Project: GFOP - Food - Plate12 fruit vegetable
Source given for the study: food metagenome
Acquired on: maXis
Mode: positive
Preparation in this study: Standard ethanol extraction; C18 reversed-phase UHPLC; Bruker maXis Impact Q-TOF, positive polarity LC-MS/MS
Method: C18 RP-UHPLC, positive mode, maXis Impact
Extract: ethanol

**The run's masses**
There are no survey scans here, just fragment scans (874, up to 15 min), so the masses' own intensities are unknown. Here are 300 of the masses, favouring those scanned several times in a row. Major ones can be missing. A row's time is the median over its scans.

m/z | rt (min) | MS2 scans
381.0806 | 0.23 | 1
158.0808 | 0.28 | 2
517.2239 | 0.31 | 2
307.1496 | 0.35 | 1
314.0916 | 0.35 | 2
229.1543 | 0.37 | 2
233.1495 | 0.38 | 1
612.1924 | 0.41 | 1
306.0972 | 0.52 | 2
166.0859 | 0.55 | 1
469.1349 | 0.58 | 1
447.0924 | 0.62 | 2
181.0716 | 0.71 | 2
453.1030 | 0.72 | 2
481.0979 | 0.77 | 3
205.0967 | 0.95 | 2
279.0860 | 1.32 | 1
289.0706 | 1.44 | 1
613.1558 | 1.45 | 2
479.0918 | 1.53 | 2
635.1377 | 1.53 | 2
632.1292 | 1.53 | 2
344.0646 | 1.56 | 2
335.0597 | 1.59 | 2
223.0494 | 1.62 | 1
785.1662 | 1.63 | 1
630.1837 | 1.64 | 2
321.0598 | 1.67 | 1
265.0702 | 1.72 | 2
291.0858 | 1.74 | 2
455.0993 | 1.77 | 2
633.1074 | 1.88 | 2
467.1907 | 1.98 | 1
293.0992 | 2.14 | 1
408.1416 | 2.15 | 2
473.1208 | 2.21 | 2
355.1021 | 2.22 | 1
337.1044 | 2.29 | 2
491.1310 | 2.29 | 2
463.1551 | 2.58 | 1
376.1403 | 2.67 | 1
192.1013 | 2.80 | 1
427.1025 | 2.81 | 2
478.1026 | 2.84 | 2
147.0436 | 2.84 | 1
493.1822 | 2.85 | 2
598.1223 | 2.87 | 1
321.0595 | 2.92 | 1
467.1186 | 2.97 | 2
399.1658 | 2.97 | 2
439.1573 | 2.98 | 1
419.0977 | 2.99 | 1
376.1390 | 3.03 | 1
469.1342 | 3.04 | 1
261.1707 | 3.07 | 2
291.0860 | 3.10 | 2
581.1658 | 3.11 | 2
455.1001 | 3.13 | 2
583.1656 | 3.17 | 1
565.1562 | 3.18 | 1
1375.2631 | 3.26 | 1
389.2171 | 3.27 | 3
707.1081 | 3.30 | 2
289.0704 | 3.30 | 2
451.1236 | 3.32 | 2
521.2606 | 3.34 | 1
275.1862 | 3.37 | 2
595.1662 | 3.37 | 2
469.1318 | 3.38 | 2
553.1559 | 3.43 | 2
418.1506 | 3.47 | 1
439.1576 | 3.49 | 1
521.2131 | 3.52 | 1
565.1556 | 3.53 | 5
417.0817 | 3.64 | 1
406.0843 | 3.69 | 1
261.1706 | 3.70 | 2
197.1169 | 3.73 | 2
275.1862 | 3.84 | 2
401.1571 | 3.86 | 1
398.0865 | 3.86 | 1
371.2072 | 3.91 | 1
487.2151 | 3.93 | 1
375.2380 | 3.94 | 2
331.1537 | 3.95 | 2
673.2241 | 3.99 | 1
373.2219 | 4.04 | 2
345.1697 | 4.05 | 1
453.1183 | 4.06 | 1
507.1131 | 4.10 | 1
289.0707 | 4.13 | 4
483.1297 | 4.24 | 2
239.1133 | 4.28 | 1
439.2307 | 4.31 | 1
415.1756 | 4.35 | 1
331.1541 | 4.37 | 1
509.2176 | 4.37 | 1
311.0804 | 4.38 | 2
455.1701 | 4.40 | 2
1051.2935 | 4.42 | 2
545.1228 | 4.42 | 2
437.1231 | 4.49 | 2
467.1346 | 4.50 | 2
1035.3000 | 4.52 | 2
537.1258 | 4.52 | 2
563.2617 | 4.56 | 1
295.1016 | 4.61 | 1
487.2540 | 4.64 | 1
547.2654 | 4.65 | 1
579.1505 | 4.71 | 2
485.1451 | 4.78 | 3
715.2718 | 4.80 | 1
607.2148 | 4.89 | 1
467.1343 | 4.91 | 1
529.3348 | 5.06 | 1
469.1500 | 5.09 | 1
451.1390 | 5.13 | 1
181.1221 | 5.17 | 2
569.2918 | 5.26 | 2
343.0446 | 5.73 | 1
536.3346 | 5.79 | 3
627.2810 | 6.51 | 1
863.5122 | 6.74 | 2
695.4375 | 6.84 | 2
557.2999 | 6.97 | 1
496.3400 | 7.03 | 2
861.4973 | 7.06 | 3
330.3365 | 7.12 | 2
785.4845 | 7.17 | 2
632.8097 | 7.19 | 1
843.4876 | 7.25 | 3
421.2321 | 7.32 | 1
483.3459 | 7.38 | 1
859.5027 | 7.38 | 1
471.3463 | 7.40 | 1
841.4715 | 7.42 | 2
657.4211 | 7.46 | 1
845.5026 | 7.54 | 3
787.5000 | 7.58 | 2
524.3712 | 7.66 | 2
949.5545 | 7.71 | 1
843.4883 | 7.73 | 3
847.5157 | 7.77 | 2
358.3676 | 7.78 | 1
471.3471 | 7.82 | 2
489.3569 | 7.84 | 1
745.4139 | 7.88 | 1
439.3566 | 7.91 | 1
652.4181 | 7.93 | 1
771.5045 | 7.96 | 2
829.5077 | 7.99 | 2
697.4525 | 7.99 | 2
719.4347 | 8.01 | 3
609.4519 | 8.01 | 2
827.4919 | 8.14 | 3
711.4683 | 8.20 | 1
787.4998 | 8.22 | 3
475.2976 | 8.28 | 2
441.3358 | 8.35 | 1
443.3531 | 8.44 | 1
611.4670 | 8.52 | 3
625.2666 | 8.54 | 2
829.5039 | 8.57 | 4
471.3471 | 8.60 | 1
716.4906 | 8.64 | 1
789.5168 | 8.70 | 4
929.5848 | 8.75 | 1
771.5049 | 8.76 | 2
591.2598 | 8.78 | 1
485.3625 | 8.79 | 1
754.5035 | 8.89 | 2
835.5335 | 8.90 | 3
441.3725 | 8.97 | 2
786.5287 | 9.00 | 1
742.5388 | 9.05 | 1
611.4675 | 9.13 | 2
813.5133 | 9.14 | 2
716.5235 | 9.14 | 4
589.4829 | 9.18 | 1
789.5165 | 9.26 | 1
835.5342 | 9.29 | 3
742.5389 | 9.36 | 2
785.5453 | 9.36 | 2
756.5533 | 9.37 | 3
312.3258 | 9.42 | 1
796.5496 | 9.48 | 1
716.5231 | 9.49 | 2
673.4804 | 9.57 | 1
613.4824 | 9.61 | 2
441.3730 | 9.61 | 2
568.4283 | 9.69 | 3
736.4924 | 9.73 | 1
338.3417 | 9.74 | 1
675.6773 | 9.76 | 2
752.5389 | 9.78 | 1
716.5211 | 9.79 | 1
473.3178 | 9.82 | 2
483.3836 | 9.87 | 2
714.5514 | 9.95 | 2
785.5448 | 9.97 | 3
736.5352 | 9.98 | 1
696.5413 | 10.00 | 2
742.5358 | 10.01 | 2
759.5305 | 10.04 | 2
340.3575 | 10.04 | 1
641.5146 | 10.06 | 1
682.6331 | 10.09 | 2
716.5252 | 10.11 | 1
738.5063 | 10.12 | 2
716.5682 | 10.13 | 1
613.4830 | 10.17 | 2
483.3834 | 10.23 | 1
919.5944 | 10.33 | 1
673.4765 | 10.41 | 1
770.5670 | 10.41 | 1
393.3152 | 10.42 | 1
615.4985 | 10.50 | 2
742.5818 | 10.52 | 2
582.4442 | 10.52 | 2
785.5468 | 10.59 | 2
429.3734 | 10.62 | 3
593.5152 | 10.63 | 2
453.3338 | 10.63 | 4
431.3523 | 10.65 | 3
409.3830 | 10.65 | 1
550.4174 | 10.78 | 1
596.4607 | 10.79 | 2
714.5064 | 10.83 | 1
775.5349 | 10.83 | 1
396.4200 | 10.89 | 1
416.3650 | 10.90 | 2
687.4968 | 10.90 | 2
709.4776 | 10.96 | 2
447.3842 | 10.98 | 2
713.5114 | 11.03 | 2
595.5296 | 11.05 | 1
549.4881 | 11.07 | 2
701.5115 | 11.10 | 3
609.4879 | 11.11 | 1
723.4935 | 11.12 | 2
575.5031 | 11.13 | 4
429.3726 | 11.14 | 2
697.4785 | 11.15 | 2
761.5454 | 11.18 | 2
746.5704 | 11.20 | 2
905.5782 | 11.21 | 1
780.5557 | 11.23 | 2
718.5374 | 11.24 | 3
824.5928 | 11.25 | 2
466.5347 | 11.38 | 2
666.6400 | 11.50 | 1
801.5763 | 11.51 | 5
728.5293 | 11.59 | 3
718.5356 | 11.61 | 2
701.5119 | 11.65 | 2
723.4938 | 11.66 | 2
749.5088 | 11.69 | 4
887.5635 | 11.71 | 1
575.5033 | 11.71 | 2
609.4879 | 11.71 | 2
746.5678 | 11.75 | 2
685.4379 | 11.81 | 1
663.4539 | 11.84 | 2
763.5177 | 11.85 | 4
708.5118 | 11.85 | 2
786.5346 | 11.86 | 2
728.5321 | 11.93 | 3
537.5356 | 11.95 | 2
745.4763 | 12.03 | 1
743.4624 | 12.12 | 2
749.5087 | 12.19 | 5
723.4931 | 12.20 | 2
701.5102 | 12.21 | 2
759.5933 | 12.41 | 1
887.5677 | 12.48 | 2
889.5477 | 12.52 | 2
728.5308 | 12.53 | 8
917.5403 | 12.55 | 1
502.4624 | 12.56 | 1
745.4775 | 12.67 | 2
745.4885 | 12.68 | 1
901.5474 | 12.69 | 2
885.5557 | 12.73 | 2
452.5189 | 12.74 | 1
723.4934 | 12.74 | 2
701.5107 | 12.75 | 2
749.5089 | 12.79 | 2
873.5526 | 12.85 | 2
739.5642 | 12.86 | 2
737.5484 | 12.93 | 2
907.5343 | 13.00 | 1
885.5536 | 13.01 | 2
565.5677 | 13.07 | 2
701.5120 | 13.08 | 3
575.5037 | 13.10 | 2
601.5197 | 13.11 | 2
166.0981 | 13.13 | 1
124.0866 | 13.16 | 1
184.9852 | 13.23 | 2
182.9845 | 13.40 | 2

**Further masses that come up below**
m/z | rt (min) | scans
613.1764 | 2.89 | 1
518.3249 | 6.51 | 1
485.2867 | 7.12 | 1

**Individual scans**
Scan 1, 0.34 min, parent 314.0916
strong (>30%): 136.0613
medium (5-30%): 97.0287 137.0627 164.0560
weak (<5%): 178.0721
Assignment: Putatively 5'-Deoxy-5'-(methylsulfinyl)adenosine (C11H15N5O4S, [M+H]+): n1cnc2c(ncn2C2OC(CS(C)=O)C(O)C2O)c1N. Compound class: Nucleosides, nucleotides, and analogues / 5'-deoxyribonucleosides.
Fragment ions:
  178.0721 C7H8N5O+
  164.0560 C6H6N5O+
  136.0613 C5H6N5+ protonated adenine
  97.0287 C5H5O2+

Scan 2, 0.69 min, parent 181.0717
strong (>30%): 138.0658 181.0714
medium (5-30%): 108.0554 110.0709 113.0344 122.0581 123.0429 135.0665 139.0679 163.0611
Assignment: Theobromine, C7H8N4O2, [M+H]+, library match (level 2). SMILES Cn1cnc2c1c(=O)[nH]c(=O)n2C. (Imidazopyrimidines).
Fragment ions:
  181.0714 C7H9N4O2+ precursor
  163.0611 C7H7N4O+
  138.0658 C6H8N3O+
  135.0665 C6H7N4+
  122.0581 C5H6N4+•
  113.0344 C4H5N2O2+
  110.0709 C5H8N3+
  108.0554 C5H6N3+

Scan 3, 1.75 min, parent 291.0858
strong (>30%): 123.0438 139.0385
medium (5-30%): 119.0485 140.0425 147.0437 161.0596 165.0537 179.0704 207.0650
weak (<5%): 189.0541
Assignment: Neutral formula C15H14O6 ([M+H]+); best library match epicatechin, SMILES Oc1cc(O)c2c(c1)OC(c1ccc(O)c(O)c1)C(O)C2. The isomer 3`,4,4`,5,7-Pentahydroxyflavan (Oc1cc(O)c2c(c1)OC(c1ccc(O)c(O)c1)CC2O) fits about as well. Compound class: Flavonoids.
Fragment ions:
  207.0650 C11H11O4+
  189.0541 C11H9O3+
  179.0704 C10H11O3+
  165.0537 C9H9O3+
  161.0596 C10H9O2+
  147.0437 C9H7O2+
  139.0385 C7H7O3+
  123.0438 C7H7O2+
  119.0485 C8H7O+

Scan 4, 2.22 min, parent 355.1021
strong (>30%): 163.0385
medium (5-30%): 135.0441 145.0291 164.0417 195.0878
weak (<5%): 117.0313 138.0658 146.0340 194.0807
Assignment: Neutral formula C16H18O9 ([M+H]+); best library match Chlorogenic Acid, SMILES O=C(C=Cc1ccc(O)c(O)c1)OC1CC(O)(C(=O)O)CC(O)C1O. The isomer Cryptochlorogenic acid (O=C(C=Cc1ccc(O)c(O)c1)OC1C(O)CC(O)(C(=O)O)CC1O) fits about as well. Class: Organooxygen compounds.
Fragment ions:
  163.0385 C9H7O3+
  145.0291 C9H5O2+
  135.0441 C8H7O2+

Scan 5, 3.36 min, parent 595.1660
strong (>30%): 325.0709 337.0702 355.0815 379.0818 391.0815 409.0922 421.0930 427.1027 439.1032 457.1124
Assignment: Level 2: Vicenin 2 | C27H30O15 | [M+H]+ | O=c1cc(-c2ccc(O)cc2)oc2c(C3OC(CO)C(O)C(O)C3O)c(O)c(C3OC(CO)C(O)C(O)C3O)c(O)c12 The isomer 5,7-dihydroxy-3-(4-hydroxyphenyl)-6,8-bis[3,4,5-trihydroxy-6-(hydroxymethyl)oxan-2-yl]chromen-4-one (O=c1c(-c2ccc(O)cc2)coc2c(C3OC(CO)C(O)C(O)C3O)c(O)c(C3OC(CO)C(O)C(O)C3O)c(O)c12) fits about as well. Compound class: Phenylpropanoids and polyketides > Flavonoids.
Fragment ions:
  457.1124 C23H21O10+
  427.1027 C22H19O9+
  355.0815 C19H15O7+
  337.0702 C19H13O6+
  325.0709 C18H13O6+

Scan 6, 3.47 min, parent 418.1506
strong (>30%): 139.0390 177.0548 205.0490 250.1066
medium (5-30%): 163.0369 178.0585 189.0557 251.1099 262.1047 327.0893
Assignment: C21H23NO8, seen as [M+H]+. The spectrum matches N-ethyl-2-pyrrolidinone substituted flavan-3-ols (three hydroxy groups on B-ring), CCN1C(=O)CCC1c1c(O)cc(O)c2c1OC(c1cc(O)c(O)c(O)c1)C(O)C2 (MSI level 2). Compound class: Phenylpropanoids and polyketides / Flavonoids.
Fragment ions:
  250.1066 C13H16NO4+
  205.0490 C11H9O4+
  177.0548 C10H9O3+
  139.0390 C7H7O3+

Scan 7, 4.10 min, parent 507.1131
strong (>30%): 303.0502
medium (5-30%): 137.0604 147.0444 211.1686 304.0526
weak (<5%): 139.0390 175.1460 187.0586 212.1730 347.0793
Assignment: [M+H]+ of C23H22O13; a weak lead is Quercetin-3-O-glucosyl-6''-acetate, CC(=O)OCC1OC(Oc2c(-c3ccc(O)c(O)c3)oc3cc(O)cc(O)c3c2=O)C(O)C(O)C1O or something close to it. Likely class: Flavonoids.
Fragment ions:
  303.0502 C15H11O7+
  147.0444 C9H7O2+
  139.0390 C7H7O3+

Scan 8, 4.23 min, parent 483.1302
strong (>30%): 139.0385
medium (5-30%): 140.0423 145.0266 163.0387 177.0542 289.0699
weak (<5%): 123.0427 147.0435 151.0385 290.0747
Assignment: [M+H]+ of C25H22O10; a weak lead is Epigallocatechin-3-O-ferulate, COc1cc(C=CC(=O)OC2Cc3c(O)cc(O)cc3OC2c2cc(O)c(O)c(O)c2)ccc1O or something close to it. Likely class: Flavonoids.
Chance of each structure for C25H22O10 [M+H]+:
  36% Epigallocatechin-3-O-ferulate, COc1cc(C=CC(=O)OC2Cc3c(O)cc(O)cc3OC2c2cc(O)c(O)c(O)c2)ccc1O
  64% none of these
Fragment ions:
  289.0699 C15H13O6+
  177.0542 C10H9O3+
  163.0387 C9H7O3+
  151.0385 C8H7O3+
  147.0435 C9H7O2+
  139.0385 C7H7O3+

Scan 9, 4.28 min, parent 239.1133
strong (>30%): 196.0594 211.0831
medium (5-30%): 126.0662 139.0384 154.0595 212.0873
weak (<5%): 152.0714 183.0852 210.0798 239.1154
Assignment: [M+H]+ of C10H14N4O3; best candidate, uncertain: 8-Ethoxycaffeine, CCOc1nc2c(c(=O)n(C)c(=O)n2C)n1C. Likely class: Imidazopyrimidines.
Chance of each structure for C10H14N4O3 [M+H]+:
  69% 8-Ethoxycaffeine, CCOc1nc2c(c(=O)n(C)c(=O)n2C)n1C
  31% none of these
Fragment ions:
  239.1154 C10H15N4O3+ precursor
  211.0831 C8H11N4O3+
  196.0594 C7H8N4O3+•
  139.0384 C7H7O3+
  126.0662 C5H8N3O+

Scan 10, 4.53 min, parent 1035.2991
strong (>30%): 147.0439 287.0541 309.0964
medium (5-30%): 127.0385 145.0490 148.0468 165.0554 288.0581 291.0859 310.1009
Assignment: [M+H]+ of C47H54O26; a weak lead is CC1OC(OCC2OC(Oc3c(-c4ccc(O)cc4)oc4cc(O)cc(O)c4c3=O)C(OC(=O)C=Cc3ccc(O)cc3)C(OC3OCC(O)C(O)C3O)C2O)C(O)C(OC2OC(CO)C(O)C(O)C2O)C1O or something close to it. Likely class: Flavonoids.
Chance of each structure for C47H54O26 [M+H]+:
  40% CC1OC(OCC2OC(Oc3c(-c4ccc(O)cc4)oc4cc(O)cc(O)c4c3=O)C(OC(=O)C=Cc3ccc(O)cc3)C(OC3OCC(O)C(O)C3O)C2O)C(O)C(OC2OC(CO)C(O)C(O)C2O)C1O
  4% CC1OC(OCC2OC(Oc3c(-c4ccc(O)cc4)oc4cc(O)cc(O)c4c3=O)C(OC(=O)C=Cc3ccc(O)cc3)C(OC3OC(CO)C(O)C(O)C3O)C2O)C(O)C(OC2OCC(O)C(O)C2O)C1O (in silico)
  56% none of these
Fragment ions:
  309.0964 C15H17O7+
  291.0859 C15H15O6+
  287.0541 C15H11O6+
  147.0439 C9H7O2+
  145.0490 C6H9O4+
  127.0385 C6H7O3+

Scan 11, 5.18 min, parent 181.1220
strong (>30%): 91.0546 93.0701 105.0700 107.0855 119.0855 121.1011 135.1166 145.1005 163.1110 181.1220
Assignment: [M+H]+ of C11H16O2. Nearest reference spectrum Dihydroactinidiolide, CC1(C)CCCC2(C)OC(=O)C=C12; the fit is partial, so an isomer is as likely. Class: Organoheterocyclic compounds / Benzofurans.
Fragment ions:
  181.1220 C11H17O2+ precursor
  163.1110 C11H15O+
  145.1005 C11H13+
  135.1166 C10H15+
  121.1011 C9H13+
  119.0855 C9H11+
  107.0855 C8H11+
  105.0700 C8H9+
  93.0701 C7H9+
  91.0546 C7H7+

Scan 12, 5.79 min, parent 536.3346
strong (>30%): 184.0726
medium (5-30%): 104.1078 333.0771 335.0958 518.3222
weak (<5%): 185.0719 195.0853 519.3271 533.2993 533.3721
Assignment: A weak lead: LPC 18:2;O, C26H50NO8P, [M+H]+.
Fragment ions:
  518.3222 C26H49NO7P+
  184.0726 C5H15NO4P+

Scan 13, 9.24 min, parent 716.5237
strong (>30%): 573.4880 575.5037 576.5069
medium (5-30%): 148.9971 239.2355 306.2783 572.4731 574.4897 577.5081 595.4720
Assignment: PE 34:2, C39H74NO8P, [M+H]+; phosphatidylethanolamine by its class-specific fragments.
Fragment ions:
  595.4720 C35H66NO4P+•
  575.5037 C37H67O4+
  573.4880 C37H65O4+
  306.2783 C20H36NO+
  239.2355 C16H31O+

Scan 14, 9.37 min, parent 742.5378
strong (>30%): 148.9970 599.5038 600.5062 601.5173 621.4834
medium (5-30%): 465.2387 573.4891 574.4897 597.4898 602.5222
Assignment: [M+H]+ of PE 36:3, C41H76NO8P (rule-based lipid annotation).
Fragment ions:
  621.4834 C34H70O7P+
  601.5173 C39H69O4+
  599.5038 C39H67O4+

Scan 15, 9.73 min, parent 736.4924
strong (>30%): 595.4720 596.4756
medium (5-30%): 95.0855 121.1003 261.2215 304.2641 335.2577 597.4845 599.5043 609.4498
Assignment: Lipid: PE 36:6 (C41H70NO8P, [M+H]+).
Fragment ions:
  599.5043 C39H67O4+
  597.4845 C39H65O4+
  595.4720 C39H63O4+
  335.2577 C21H35O3+
  304.2641 C20H34NO+
  261.2215 C18H29O+
  121.1003 C9H13+
  95.0855 C7H11+

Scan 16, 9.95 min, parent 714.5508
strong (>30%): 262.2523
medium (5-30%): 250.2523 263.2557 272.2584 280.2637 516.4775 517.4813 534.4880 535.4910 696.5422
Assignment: A weak lead: HexCer 34:2;O3, C40H75NO9, [M+H]+.
Fragment ions:
  696.5422 C40H74NO8+
  534.4880 C34H64NO3+
  516.4775 C34H62NO2+
  280.2637 C18H34NO+
  272.2584 C16H34NO2+
  262.2523 C18H32N+
  250.2523 C17H32N+

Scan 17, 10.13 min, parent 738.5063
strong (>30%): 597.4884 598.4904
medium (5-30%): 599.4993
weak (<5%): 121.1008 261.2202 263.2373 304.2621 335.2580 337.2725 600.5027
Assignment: [M+H]+ of PE 36:5, C41H72NO8P (rule-based lipid annotation). Only the total of carbons and double bonds is known.
Fragment ions:
  599.4993 C39H67O4+
  597.4884 C39H65O4+
  304.2621 C20H34NO+
  263.2373 C18H31O+

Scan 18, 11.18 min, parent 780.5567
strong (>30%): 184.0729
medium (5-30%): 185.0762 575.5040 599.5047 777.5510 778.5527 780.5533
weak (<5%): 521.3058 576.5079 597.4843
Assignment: Fragments are those of a phosphatidylcholine. Mass fits PC 36:5, C44H78NO8P, as [M+H]+. Only the total of carbons and double bonds is known.
Fragment ions:
  780.5533 C44H79NO8P+ precursor
  575.5040 C37H67O4+
  184.0729 C5H15NO4P+

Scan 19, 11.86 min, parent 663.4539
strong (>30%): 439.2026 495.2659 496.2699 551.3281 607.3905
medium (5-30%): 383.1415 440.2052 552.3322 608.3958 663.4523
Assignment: C42H63O4P, seen as [M+H]+. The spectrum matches Tris(2,4-di-tert-butylphenyl)phosphate, CC(C)(C)c1ccc(OP(=O)(Oc2ccc(C(C)(C)C)cc2C(C)(C)C)Oc2ccc(C(C)(C)C)cc2C(C)(C)C)c(C(C)(C)C)c1 (MSI level 2). (Organic acids and derivatives / Organic phosphoric acids and derivatives).
Fragment ions:
  663.4523 C42H64O4P+ precursor
  607.3905 C38H56O4P+
  551.3281 C34H48O4P+
  495.2659 C30H40O4P+
  439.2026 C26H32O4P+
  383.1415 C22H24O4P+

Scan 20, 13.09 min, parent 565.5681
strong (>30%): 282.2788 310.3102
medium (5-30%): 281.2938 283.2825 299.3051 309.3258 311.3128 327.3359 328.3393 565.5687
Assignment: Likely N-[2-(hexadecanoylamino)ethyl]octadecanamide, CCCCCCCCCCCCCCCCCC(=O)NCCNC(=O)CCCCCCCCCCCCCCC or a close isomer (C36H72N2O2, [M+H]+). Likely class: Fatty Acyls.
Fragment ions:
  565.5687 C36H73N2O2+ precursor
  327.3359 C20H43N2O+
  310.3102 C20H40NO+
  309.3258 C20H41N2+
  299.3051 C18H39N2O+
  282.2788 C18H36NO+
  281.2938 C18H37N2+

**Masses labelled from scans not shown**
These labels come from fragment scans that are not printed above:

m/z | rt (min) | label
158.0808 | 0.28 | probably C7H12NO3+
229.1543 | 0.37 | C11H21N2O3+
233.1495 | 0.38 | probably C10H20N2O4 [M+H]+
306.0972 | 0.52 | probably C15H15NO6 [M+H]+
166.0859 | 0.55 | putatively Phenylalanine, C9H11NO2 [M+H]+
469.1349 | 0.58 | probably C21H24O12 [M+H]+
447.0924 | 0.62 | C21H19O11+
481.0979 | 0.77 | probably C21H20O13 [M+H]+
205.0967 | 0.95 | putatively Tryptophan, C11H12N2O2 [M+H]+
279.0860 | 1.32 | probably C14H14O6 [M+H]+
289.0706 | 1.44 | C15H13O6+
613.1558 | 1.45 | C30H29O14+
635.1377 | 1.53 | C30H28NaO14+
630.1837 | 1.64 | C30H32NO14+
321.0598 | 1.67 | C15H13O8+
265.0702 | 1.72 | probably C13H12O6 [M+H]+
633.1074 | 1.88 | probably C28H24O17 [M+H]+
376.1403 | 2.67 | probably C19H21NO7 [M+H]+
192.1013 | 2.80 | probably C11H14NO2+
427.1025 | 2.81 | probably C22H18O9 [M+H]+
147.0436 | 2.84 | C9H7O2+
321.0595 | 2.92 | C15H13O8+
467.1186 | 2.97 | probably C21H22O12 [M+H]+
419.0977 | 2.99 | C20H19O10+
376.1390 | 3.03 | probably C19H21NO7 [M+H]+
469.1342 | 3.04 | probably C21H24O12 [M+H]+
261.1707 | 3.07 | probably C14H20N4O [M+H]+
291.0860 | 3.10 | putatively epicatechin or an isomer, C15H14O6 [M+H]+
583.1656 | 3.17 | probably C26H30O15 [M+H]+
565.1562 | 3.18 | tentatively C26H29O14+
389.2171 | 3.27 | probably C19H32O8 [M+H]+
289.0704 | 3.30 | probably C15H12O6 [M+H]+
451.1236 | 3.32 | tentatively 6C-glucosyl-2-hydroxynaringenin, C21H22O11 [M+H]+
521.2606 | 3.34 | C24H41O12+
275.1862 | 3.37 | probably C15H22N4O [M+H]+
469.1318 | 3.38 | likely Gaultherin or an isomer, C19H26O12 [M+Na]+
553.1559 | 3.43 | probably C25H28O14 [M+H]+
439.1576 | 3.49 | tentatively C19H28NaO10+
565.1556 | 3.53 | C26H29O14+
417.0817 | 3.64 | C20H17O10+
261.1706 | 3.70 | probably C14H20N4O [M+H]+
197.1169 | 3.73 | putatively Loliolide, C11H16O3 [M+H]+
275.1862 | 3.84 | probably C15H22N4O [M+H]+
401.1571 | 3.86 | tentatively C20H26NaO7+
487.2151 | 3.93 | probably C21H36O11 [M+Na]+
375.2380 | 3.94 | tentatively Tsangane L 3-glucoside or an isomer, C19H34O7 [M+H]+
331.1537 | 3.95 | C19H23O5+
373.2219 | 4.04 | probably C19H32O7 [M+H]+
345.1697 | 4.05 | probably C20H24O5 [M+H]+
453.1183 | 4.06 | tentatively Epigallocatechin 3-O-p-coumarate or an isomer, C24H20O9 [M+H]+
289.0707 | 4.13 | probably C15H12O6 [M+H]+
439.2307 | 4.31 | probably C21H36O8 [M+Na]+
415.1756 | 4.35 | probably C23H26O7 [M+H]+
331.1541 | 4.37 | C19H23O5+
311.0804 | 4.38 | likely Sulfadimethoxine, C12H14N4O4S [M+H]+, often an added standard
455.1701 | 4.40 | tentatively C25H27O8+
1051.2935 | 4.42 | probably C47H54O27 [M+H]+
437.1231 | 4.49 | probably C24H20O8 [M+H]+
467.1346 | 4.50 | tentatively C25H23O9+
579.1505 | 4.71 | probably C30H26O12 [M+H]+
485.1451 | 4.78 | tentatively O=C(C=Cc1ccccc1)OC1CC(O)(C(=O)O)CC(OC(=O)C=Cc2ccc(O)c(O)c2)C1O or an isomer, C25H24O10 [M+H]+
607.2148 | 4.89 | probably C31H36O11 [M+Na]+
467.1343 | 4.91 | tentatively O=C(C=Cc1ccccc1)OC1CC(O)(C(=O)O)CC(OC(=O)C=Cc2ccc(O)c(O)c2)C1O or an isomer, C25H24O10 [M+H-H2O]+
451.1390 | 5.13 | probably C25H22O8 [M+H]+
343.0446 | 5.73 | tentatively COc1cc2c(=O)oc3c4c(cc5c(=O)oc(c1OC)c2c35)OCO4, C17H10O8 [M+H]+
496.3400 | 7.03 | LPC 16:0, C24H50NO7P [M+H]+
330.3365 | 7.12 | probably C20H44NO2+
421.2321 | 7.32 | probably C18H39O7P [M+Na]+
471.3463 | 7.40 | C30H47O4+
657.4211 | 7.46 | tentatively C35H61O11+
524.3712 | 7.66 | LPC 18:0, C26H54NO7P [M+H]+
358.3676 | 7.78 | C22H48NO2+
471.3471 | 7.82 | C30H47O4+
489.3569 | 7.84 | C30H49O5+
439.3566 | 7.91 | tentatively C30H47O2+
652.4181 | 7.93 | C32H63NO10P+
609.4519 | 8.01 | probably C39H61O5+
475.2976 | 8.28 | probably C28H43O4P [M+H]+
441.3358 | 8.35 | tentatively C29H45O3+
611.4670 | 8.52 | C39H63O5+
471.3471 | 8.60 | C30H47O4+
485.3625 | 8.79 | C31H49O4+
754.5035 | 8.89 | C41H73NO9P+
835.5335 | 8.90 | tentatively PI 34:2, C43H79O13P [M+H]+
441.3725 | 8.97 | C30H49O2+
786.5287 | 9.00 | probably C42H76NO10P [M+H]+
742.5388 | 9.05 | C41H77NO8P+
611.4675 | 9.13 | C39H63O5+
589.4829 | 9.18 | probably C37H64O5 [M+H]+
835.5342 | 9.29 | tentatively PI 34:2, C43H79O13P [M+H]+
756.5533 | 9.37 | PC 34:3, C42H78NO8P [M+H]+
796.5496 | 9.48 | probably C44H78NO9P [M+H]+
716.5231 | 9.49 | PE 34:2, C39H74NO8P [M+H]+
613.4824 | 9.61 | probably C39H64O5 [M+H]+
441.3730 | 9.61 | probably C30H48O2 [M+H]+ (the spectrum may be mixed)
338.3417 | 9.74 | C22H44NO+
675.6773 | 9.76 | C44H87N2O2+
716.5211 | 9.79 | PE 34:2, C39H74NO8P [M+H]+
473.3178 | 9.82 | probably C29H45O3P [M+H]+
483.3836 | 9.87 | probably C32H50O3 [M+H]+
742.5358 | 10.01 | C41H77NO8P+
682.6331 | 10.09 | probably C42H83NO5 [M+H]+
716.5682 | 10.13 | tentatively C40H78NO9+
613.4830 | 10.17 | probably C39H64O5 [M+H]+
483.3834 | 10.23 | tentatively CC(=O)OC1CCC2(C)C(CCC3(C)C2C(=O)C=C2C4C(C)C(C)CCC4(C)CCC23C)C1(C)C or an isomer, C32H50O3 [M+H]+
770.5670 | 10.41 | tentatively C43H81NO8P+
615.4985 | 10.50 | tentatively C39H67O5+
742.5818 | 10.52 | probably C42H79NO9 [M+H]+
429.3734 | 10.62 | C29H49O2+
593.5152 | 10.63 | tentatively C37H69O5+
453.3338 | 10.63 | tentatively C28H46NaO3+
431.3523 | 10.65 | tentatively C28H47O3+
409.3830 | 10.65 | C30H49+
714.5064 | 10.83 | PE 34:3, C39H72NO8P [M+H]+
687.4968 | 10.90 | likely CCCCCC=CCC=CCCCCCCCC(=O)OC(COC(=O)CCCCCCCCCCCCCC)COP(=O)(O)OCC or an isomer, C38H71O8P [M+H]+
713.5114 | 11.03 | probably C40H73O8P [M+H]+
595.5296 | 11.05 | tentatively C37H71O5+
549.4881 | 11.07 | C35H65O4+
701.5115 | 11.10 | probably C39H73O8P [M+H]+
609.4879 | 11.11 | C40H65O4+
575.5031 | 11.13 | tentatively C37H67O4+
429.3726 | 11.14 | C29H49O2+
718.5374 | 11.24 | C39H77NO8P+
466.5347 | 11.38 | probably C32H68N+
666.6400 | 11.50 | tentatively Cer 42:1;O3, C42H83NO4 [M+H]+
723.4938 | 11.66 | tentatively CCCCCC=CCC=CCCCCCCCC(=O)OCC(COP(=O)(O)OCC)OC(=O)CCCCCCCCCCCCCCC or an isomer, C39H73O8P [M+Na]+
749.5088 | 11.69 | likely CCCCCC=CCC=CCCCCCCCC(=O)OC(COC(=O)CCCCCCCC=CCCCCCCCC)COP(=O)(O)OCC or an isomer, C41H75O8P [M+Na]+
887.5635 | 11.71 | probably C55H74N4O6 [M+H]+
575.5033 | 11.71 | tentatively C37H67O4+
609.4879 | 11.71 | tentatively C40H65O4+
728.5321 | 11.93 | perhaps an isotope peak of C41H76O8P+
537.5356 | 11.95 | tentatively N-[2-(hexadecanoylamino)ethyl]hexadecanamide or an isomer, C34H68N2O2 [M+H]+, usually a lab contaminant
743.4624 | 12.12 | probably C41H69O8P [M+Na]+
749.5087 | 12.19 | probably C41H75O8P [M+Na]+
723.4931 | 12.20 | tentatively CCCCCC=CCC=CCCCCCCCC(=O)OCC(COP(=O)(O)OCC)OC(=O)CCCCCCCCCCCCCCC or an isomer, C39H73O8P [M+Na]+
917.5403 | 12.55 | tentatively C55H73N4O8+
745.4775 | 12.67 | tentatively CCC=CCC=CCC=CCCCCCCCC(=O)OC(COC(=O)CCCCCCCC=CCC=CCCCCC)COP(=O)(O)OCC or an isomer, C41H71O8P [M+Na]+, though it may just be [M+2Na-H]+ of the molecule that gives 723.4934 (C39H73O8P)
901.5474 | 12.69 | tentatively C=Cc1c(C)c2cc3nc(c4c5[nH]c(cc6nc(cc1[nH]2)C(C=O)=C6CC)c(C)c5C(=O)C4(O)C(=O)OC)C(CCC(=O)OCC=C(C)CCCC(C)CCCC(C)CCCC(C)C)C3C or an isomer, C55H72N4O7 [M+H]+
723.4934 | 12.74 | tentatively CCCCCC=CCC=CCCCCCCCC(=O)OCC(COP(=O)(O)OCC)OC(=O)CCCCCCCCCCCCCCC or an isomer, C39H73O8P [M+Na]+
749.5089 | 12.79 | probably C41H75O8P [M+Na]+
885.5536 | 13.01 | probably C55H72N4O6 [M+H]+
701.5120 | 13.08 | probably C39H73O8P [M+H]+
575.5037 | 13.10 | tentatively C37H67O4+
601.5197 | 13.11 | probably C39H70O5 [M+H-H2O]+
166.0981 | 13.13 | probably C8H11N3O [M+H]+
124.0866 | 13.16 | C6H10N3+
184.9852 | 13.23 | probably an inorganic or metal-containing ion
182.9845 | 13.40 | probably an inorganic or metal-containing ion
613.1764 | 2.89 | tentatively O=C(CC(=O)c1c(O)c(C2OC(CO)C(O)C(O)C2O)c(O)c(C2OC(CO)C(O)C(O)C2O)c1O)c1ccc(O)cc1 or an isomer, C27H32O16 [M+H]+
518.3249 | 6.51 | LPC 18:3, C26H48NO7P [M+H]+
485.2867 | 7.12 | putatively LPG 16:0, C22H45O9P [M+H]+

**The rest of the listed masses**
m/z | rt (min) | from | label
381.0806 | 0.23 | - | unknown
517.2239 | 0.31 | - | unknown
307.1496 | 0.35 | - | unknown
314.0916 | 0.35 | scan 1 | putatively 5'-Deoxy-5'-(methylsulfinyl)adenosine, C11H15N5O4S [M+H]+
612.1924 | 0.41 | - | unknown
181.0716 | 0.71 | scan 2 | putatively Theobromine, C7H8N4O2 [M+H]+
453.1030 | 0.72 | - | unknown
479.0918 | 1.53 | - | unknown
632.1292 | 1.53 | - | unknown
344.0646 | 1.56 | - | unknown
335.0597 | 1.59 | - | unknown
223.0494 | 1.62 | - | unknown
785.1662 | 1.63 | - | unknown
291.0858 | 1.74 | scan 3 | putatively epicatechin or an isomer, C15H14O6 [M+H]+
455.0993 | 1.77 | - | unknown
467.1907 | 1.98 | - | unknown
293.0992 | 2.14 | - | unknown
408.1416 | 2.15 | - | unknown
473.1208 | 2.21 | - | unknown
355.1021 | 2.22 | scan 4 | putatively Chlorogenic Acid or an isomer, C16H18O9 [M+H]+
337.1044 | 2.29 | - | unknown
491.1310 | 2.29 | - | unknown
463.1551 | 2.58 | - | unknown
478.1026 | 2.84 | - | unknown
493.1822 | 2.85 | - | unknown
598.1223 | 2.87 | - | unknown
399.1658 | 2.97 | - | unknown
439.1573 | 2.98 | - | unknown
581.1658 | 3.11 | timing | probably [2M+H]+ of the molecule that gives 291.0860 (putatively epicatechin or an isomer)
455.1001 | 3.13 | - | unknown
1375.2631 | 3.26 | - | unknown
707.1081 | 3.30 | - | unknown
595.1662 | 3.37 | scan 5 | putatively Vicenin 2 or an isomer, C27H30O15 [M+H]+
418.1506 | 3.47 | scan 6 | putatively N-ethyl-2-pyrrolidinone substituted flavan-3-ols (three hydroxy groups on B-ring), C21H23NO8 [M+H]+
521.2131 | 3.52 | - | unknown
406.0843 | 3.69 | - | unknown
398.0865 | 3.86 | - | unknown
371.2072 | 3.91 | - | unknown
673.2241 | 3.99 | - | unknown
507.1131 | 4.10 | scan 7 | tentatively Quercetin-3-O-glucosyl-6''-acetate or an isomer, C23H22O13 [M+H]+
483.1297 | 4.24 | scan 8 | tentatively Epigallocatechin-3-O-ferulate or an isomer, C25H22O10 [M+H]+
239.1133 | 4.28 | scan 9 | tentatively 8-Ethoxycaffeine, C10H14N4O3 [M+H]+
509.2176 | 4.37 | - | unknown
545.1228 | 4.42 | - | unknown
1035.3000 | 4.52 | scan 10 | tentatively CC1OC(OCC2OC(Oc3c(-c4ccc(O)cc4)oc4cc(O)cc(O)c4c3=O)C(OC(=O)C=Cc3ccc(O)cc3)C(OC3OCC(O)C(O)C3O)C2O)C(O)C(OC2OC(CO)C(O)C(O)C2O)C1O or an isomer, C47H54O26 [M+H]+
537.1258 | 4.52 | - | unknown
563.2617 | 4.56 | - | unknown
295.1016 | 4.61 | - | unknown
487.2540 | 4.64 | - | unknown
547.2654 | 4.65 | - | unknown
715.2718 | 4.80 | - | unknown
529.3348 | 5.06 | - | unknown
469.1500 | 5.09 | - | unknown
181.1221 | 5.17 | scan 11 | tentatively Dihydroactinidiolide or an isomer, C11H16O2 [M+H]+
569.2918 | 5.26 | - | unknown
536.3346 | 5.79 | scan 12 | tentatively LPC 18:2;O, C26H50NO8P [M+H]+
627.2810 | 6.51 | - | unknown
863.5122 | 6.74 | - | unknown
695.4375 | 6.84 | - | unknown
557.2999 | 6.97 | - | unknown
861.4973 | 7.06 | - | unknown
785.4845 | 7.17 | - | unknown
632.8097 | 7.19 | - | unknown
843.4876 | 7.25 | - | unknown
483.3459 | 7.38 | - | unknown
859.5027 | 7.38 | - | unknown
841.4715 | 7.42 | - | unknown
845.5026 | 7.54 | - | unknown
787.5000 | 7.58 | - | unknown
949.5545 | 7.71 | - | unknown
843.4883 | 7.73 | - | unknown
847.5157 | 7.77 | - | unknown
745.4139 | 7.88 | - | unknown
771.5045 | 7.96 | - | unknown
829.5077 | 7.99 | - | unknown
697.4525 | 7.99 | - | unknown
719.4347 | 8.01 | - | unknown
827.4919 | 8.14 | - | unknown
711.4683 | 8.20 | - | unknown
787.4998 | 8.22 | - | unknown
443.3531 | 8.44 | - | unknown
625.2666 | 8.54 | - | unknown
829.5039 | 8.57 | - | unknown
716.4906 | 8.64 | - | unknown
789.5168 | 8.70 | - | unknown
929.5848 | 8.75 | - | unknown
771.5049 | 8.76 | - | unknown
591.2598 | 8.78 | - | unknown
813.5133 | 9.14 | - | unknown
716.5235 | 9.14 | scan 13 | PE 34:2, C39H74NO8P [M+H]+
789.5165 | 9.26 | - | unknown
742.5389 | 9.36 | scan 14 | PE 36:3, C41H76NO8P [M+H]+
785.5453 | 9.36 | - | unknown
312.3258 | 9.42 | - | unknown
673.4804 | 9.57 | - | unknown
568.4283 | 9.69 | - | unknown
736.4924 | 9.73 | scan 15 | PE 36:6, C41H70NO8P [M+H]+
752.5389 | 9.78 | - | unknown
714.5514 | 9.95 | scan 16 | tentatively HexCer 34:2;O3, C40H75NO9 [M+H]+
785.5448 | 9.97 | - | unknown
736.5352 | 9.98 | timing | probably [M+Na]+ of the molecule that gives 714.5514 (tentatively HexCer 34:2;O3)
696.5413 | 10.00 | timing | probably [M+H-H2O]+ of the molecule that gives 714.5514 (tentatively HexCer 34:2;O3)
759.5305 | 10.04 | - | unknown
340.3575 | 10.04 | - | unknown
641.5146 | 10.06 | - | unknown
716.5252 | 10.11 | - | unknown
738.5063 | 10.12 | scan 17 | PE 36:5, C41H72NO8P [M+H]+
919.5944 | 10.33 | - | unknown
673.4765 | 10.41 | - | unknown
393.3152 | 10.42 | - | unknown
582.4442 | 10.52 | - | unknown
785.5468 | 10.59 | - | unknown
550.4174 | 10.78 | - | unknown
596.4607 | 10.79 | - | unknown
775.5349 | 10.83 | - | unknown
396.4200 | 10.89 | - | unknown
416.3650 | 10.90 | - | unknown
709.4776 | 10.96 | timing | probably [M+Na]+ of the molecule that gives 687.4968 (C38H71O8P)
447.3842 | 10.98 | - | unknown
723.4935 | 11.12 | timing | probably [M+Na]+ of the molecule that gives 701.5115 (C39H73O8P)
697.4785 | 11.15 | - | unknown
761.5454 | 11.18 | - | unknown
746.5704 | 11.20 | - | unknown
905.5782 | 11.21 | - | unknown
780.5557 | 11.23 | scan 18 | PC 36:5, C44H78NO8P [M+H]+
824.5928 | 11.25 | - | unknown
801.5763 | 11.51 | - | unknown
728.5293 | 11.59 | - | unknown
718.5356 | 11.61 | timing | probably [M+NH4]+ of the molecule that gives 723.4938 (C39H73O8P)
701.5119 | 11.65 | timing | probably [M+H]+ of the molecule that gives 723.4938 (C39H73O8P)
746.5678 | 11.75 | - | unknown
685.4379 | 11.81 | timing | probably [M+Na]+ of the molecule that gives 663.4539 (putatively Tris(2,4-di-tert-butylphenyl)phosphate), usually a lab contaminant
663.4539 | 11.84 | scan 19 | putatively Tris(2,4-di-tert-butylphenyl)phosphate, C42H63O4P [M+H]+, usually a lab contaminant
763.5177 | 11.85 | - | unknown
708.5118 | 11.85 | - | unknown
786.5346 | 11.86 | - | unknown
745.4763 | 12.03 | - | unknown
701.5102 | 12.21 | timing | probably [M+H]+ of the molecule that gives 723.4931 (C39H73O8P)
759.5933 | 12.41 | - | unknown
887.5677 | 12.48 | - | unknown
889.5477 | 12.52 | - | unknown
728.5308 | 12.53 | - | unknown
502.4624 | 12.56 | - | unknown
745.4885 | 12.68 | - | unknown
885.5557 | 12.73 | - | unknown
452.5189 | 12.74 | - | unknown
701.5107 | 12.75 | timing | probably [M+H]+ of the molecule that gives 723.4934 (C39H73O8P)
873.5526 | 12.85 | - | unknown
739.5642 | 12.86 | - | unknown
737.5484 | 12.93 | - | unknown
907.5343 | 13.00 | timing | probably [M+Na]+ of the molecule that gives 885.5536 (C55H72N4O6)
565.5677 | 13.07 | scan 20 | likely N-[2-(hexadecanoylamino)ethyl]octadecanamide or an isomer, C36H72N2O2 [M+H]+, usually a lab contaminant

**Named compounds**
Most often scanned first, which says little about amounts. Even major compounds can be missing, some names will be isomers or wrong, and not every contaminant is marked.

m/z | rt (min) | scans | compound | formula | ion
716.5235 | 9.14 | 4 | PE 34:2 | C39H74NO8P | [M+H]+
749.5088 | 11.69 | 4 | likely CCCCCC=CCC=CCCCCCCCC(=O)OC(COC(=O)CCCCCCCC=CCCCCCCCC)COP(=O)(O)OCC or an isomer | C41H75O8P | [M+Na]+
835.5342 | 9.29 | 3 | tentatively PI 34:2 | C43H79O13P | [M+H]+
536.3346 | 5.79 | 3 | tentatively LPC 18:2;O | C26H50NO8P | [M+H]+
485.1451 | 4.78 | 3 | tentatively O=C(C=Cc1ccccc1)OC1CC(O)(C(=O)O)CC(OC(=O)C=Cc2ccc(O)c(O)c2)C1O or an isomer | C25H24O10 | [M+H]+
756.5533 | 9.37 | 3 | PC 34:3 | C42H78NO8P | [M+H]+
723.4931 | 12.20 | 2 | tentatively CCCCCC=CCC=CCCCCCCCC(=O)OCC(COP(=O)(O)OCC)OC(=O)CCCCCCCCCCCCCCC or an isomer | C39H73O8P | [M+Na]+
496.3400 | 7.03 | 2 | LPC 16:0 | C24H50NO7P | [M+H]+
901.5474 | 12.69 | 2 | tentatively C=Cc1c(C)c2cc3nc(c4c5[nH]c(cc6nc(cc1[nH]2)C(C=O)=C6CC)c(C)c5C(=O)C4(O)C(=O)OC)C(CCC(=O)OCC=C(C)CCCC(C)CCCC(C)CCCC(C)C)C3C or an isomer | C55H72N4O7 | [M+H]+
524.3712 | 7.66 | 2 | LPC 18:0 | C26H54NO7P | [M+H]+
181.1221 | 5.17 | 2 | tentatively Dihydroactinidiolide or an isomer | C11H16O2 | [M+H]+
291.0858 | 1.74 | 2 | putatively epicatechin or an isomer | C15H14O6 | [M+H]+
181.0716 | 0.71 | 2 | putatively Theobromine | C7H8N4O2 | [M+H]+
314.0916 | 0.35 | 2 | putatively 5'-Deoxy-5'-(methylsulfinyl)adenosine | C11H15N5O4S | [M+H]+
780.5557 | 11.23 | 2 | PC 36:5 | C44H78NO8P | [M+H]+
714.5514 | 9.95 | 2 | tentatively HexCer 34:2;O3 | C40H75NO9 | [M+H]+
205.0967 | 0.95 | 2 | putatively Tryptophan | C11H12N2O2 | [M+H]+
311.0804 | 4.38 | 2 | likely Sulfadimethoxine, often an added standard | C12H14N4O4S | [M+H]+
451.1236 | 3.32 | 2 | tentatively 6C-glucosyl-2-hydroxynaringenin | C21H22O11 | [M+H]+
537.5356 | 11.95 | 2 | tentatively N-[2-(hexadecanoylamino)ethyl]hexadecanamide or an isomer, usually a lab contaminant | C34H68N2O2 | [M+H]+
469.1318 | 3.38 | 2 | likely Gaultherin or an isomer | C19H26O12 | [M+Na]+
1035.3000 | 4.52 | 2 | tentatively CC1OC(OCC2OC(Oc3c(-c4ccc(O)cc4)oc4cc(O)cc(O)c4c3=O)C(OC(=O)C=Cc3ccc(O)cc3)C(OC3OCC(O)C(O)C3O)C2O)C(O)C(OC2OC(CO)C(O)C(O)C2O)C1O or an isomer | C47H54O26 | [M+H]+
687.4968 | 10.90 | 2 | likely CCCCCC=CCC=CCCCCCCCC(=O)OC(COC(=O)CCCCCCCCCCCCCC)COP(=O)(O)OCC or an isomer | C38H71O8P | [M+H]+
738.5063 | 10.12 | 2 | PE 36:5 | C41H72NO8P | [M+H]+
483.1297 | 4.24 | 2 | tentatively Epigallocatechin-3-O-ferulate or an isomer | C25H22O10 | [M+H]+
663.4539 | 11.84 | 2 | putatively Tris(2,4-di-tert-butylphenyl)phosphate, usually a lab contaminant | C42H63O4P | [M+H]+
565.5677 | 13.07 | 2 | likely N-[2-(hexadecanoylamino)ethyl]octadecanamide or an isomer, usually a lab contaminant | C36H72N2O2 | [M+H]+
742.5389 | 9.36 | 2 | PE 36:3 | C41H76NO8P | [M+H]+
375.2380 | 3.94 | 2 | tentatively Tsangane L 3-glucoside or an isomer | C19H34O7 | [M+H]+
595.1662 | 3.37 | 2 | putatively Vicenin 2 or an isomer | C27H30O15 | [M+H]+
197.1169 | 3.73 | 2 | putatively Loliolide | C11H16O3 | [M+H]+
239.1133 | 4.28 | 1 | tentatively 8-Ethoxycaffeine | C10H14N4O3 | [M+H]+
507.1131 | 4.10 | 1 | tentatively Quercetin-3-O-glucosyl-6''-acetate or an isomer | C23H22O13 | [M+H]+
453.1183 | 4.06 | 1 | tentatively Epigallocatechin 3-O-p-coumarate or an isomer | C24H20O9 | [M+H]+
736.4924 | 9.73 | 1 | PE 36:6 | C41H70NO8P | [M+H]+
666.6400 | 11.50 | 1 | tentatively Cer 42:1;O3 | C42H83NO4 | [M+H]+
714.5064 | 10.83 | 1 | PE 34:3 | C39H72NO8P | [M+H]+
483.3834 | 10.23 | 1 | tentatively CC(=O)OC1CCC2(C)C(CCC3(C)C2C(=O)C=C2C4C(C)C(C)CCC4(C)CCC23C)C1(C)C or an isomer | C32H50O3 | [M+H]+
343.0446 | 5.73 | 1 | tentatively COc1cc2c(=O)oc3c4c(cc5c(=O)oc(c1OC)c2c35)OCO4 | C17H10O8 | [M+H]+
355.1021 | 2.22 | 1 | putatively Chlorogenic Acid or an isomer | C16H18O9 | [M+H]+
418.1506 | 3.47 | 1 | putatively N-ethyl-2-pyrrolidinone substituted flavan-3-ols (three hydroxy groups on B-ring) | C21H23NO8 | [M+H]+
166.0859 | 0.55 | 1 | putatively Phenylalanine | C9H11NO2 | [M+H]+
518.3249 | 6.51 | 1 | LPC 18:3 | C26H48NO7P | [M+H]+
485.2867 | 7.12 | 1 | putatively LPG 16:0 | C22H45O9P | [M+H]+
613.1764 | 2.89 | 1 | tentatively O=C(CC(=O)c1c(O)c(C2OC(CO)C(O)C(O)C2O)c(O)c(C2OC(CO)C(O)C(O)C2O)c1O)c1ccc(O)cc1 or an isomer | C27H32O16 | [M+H]+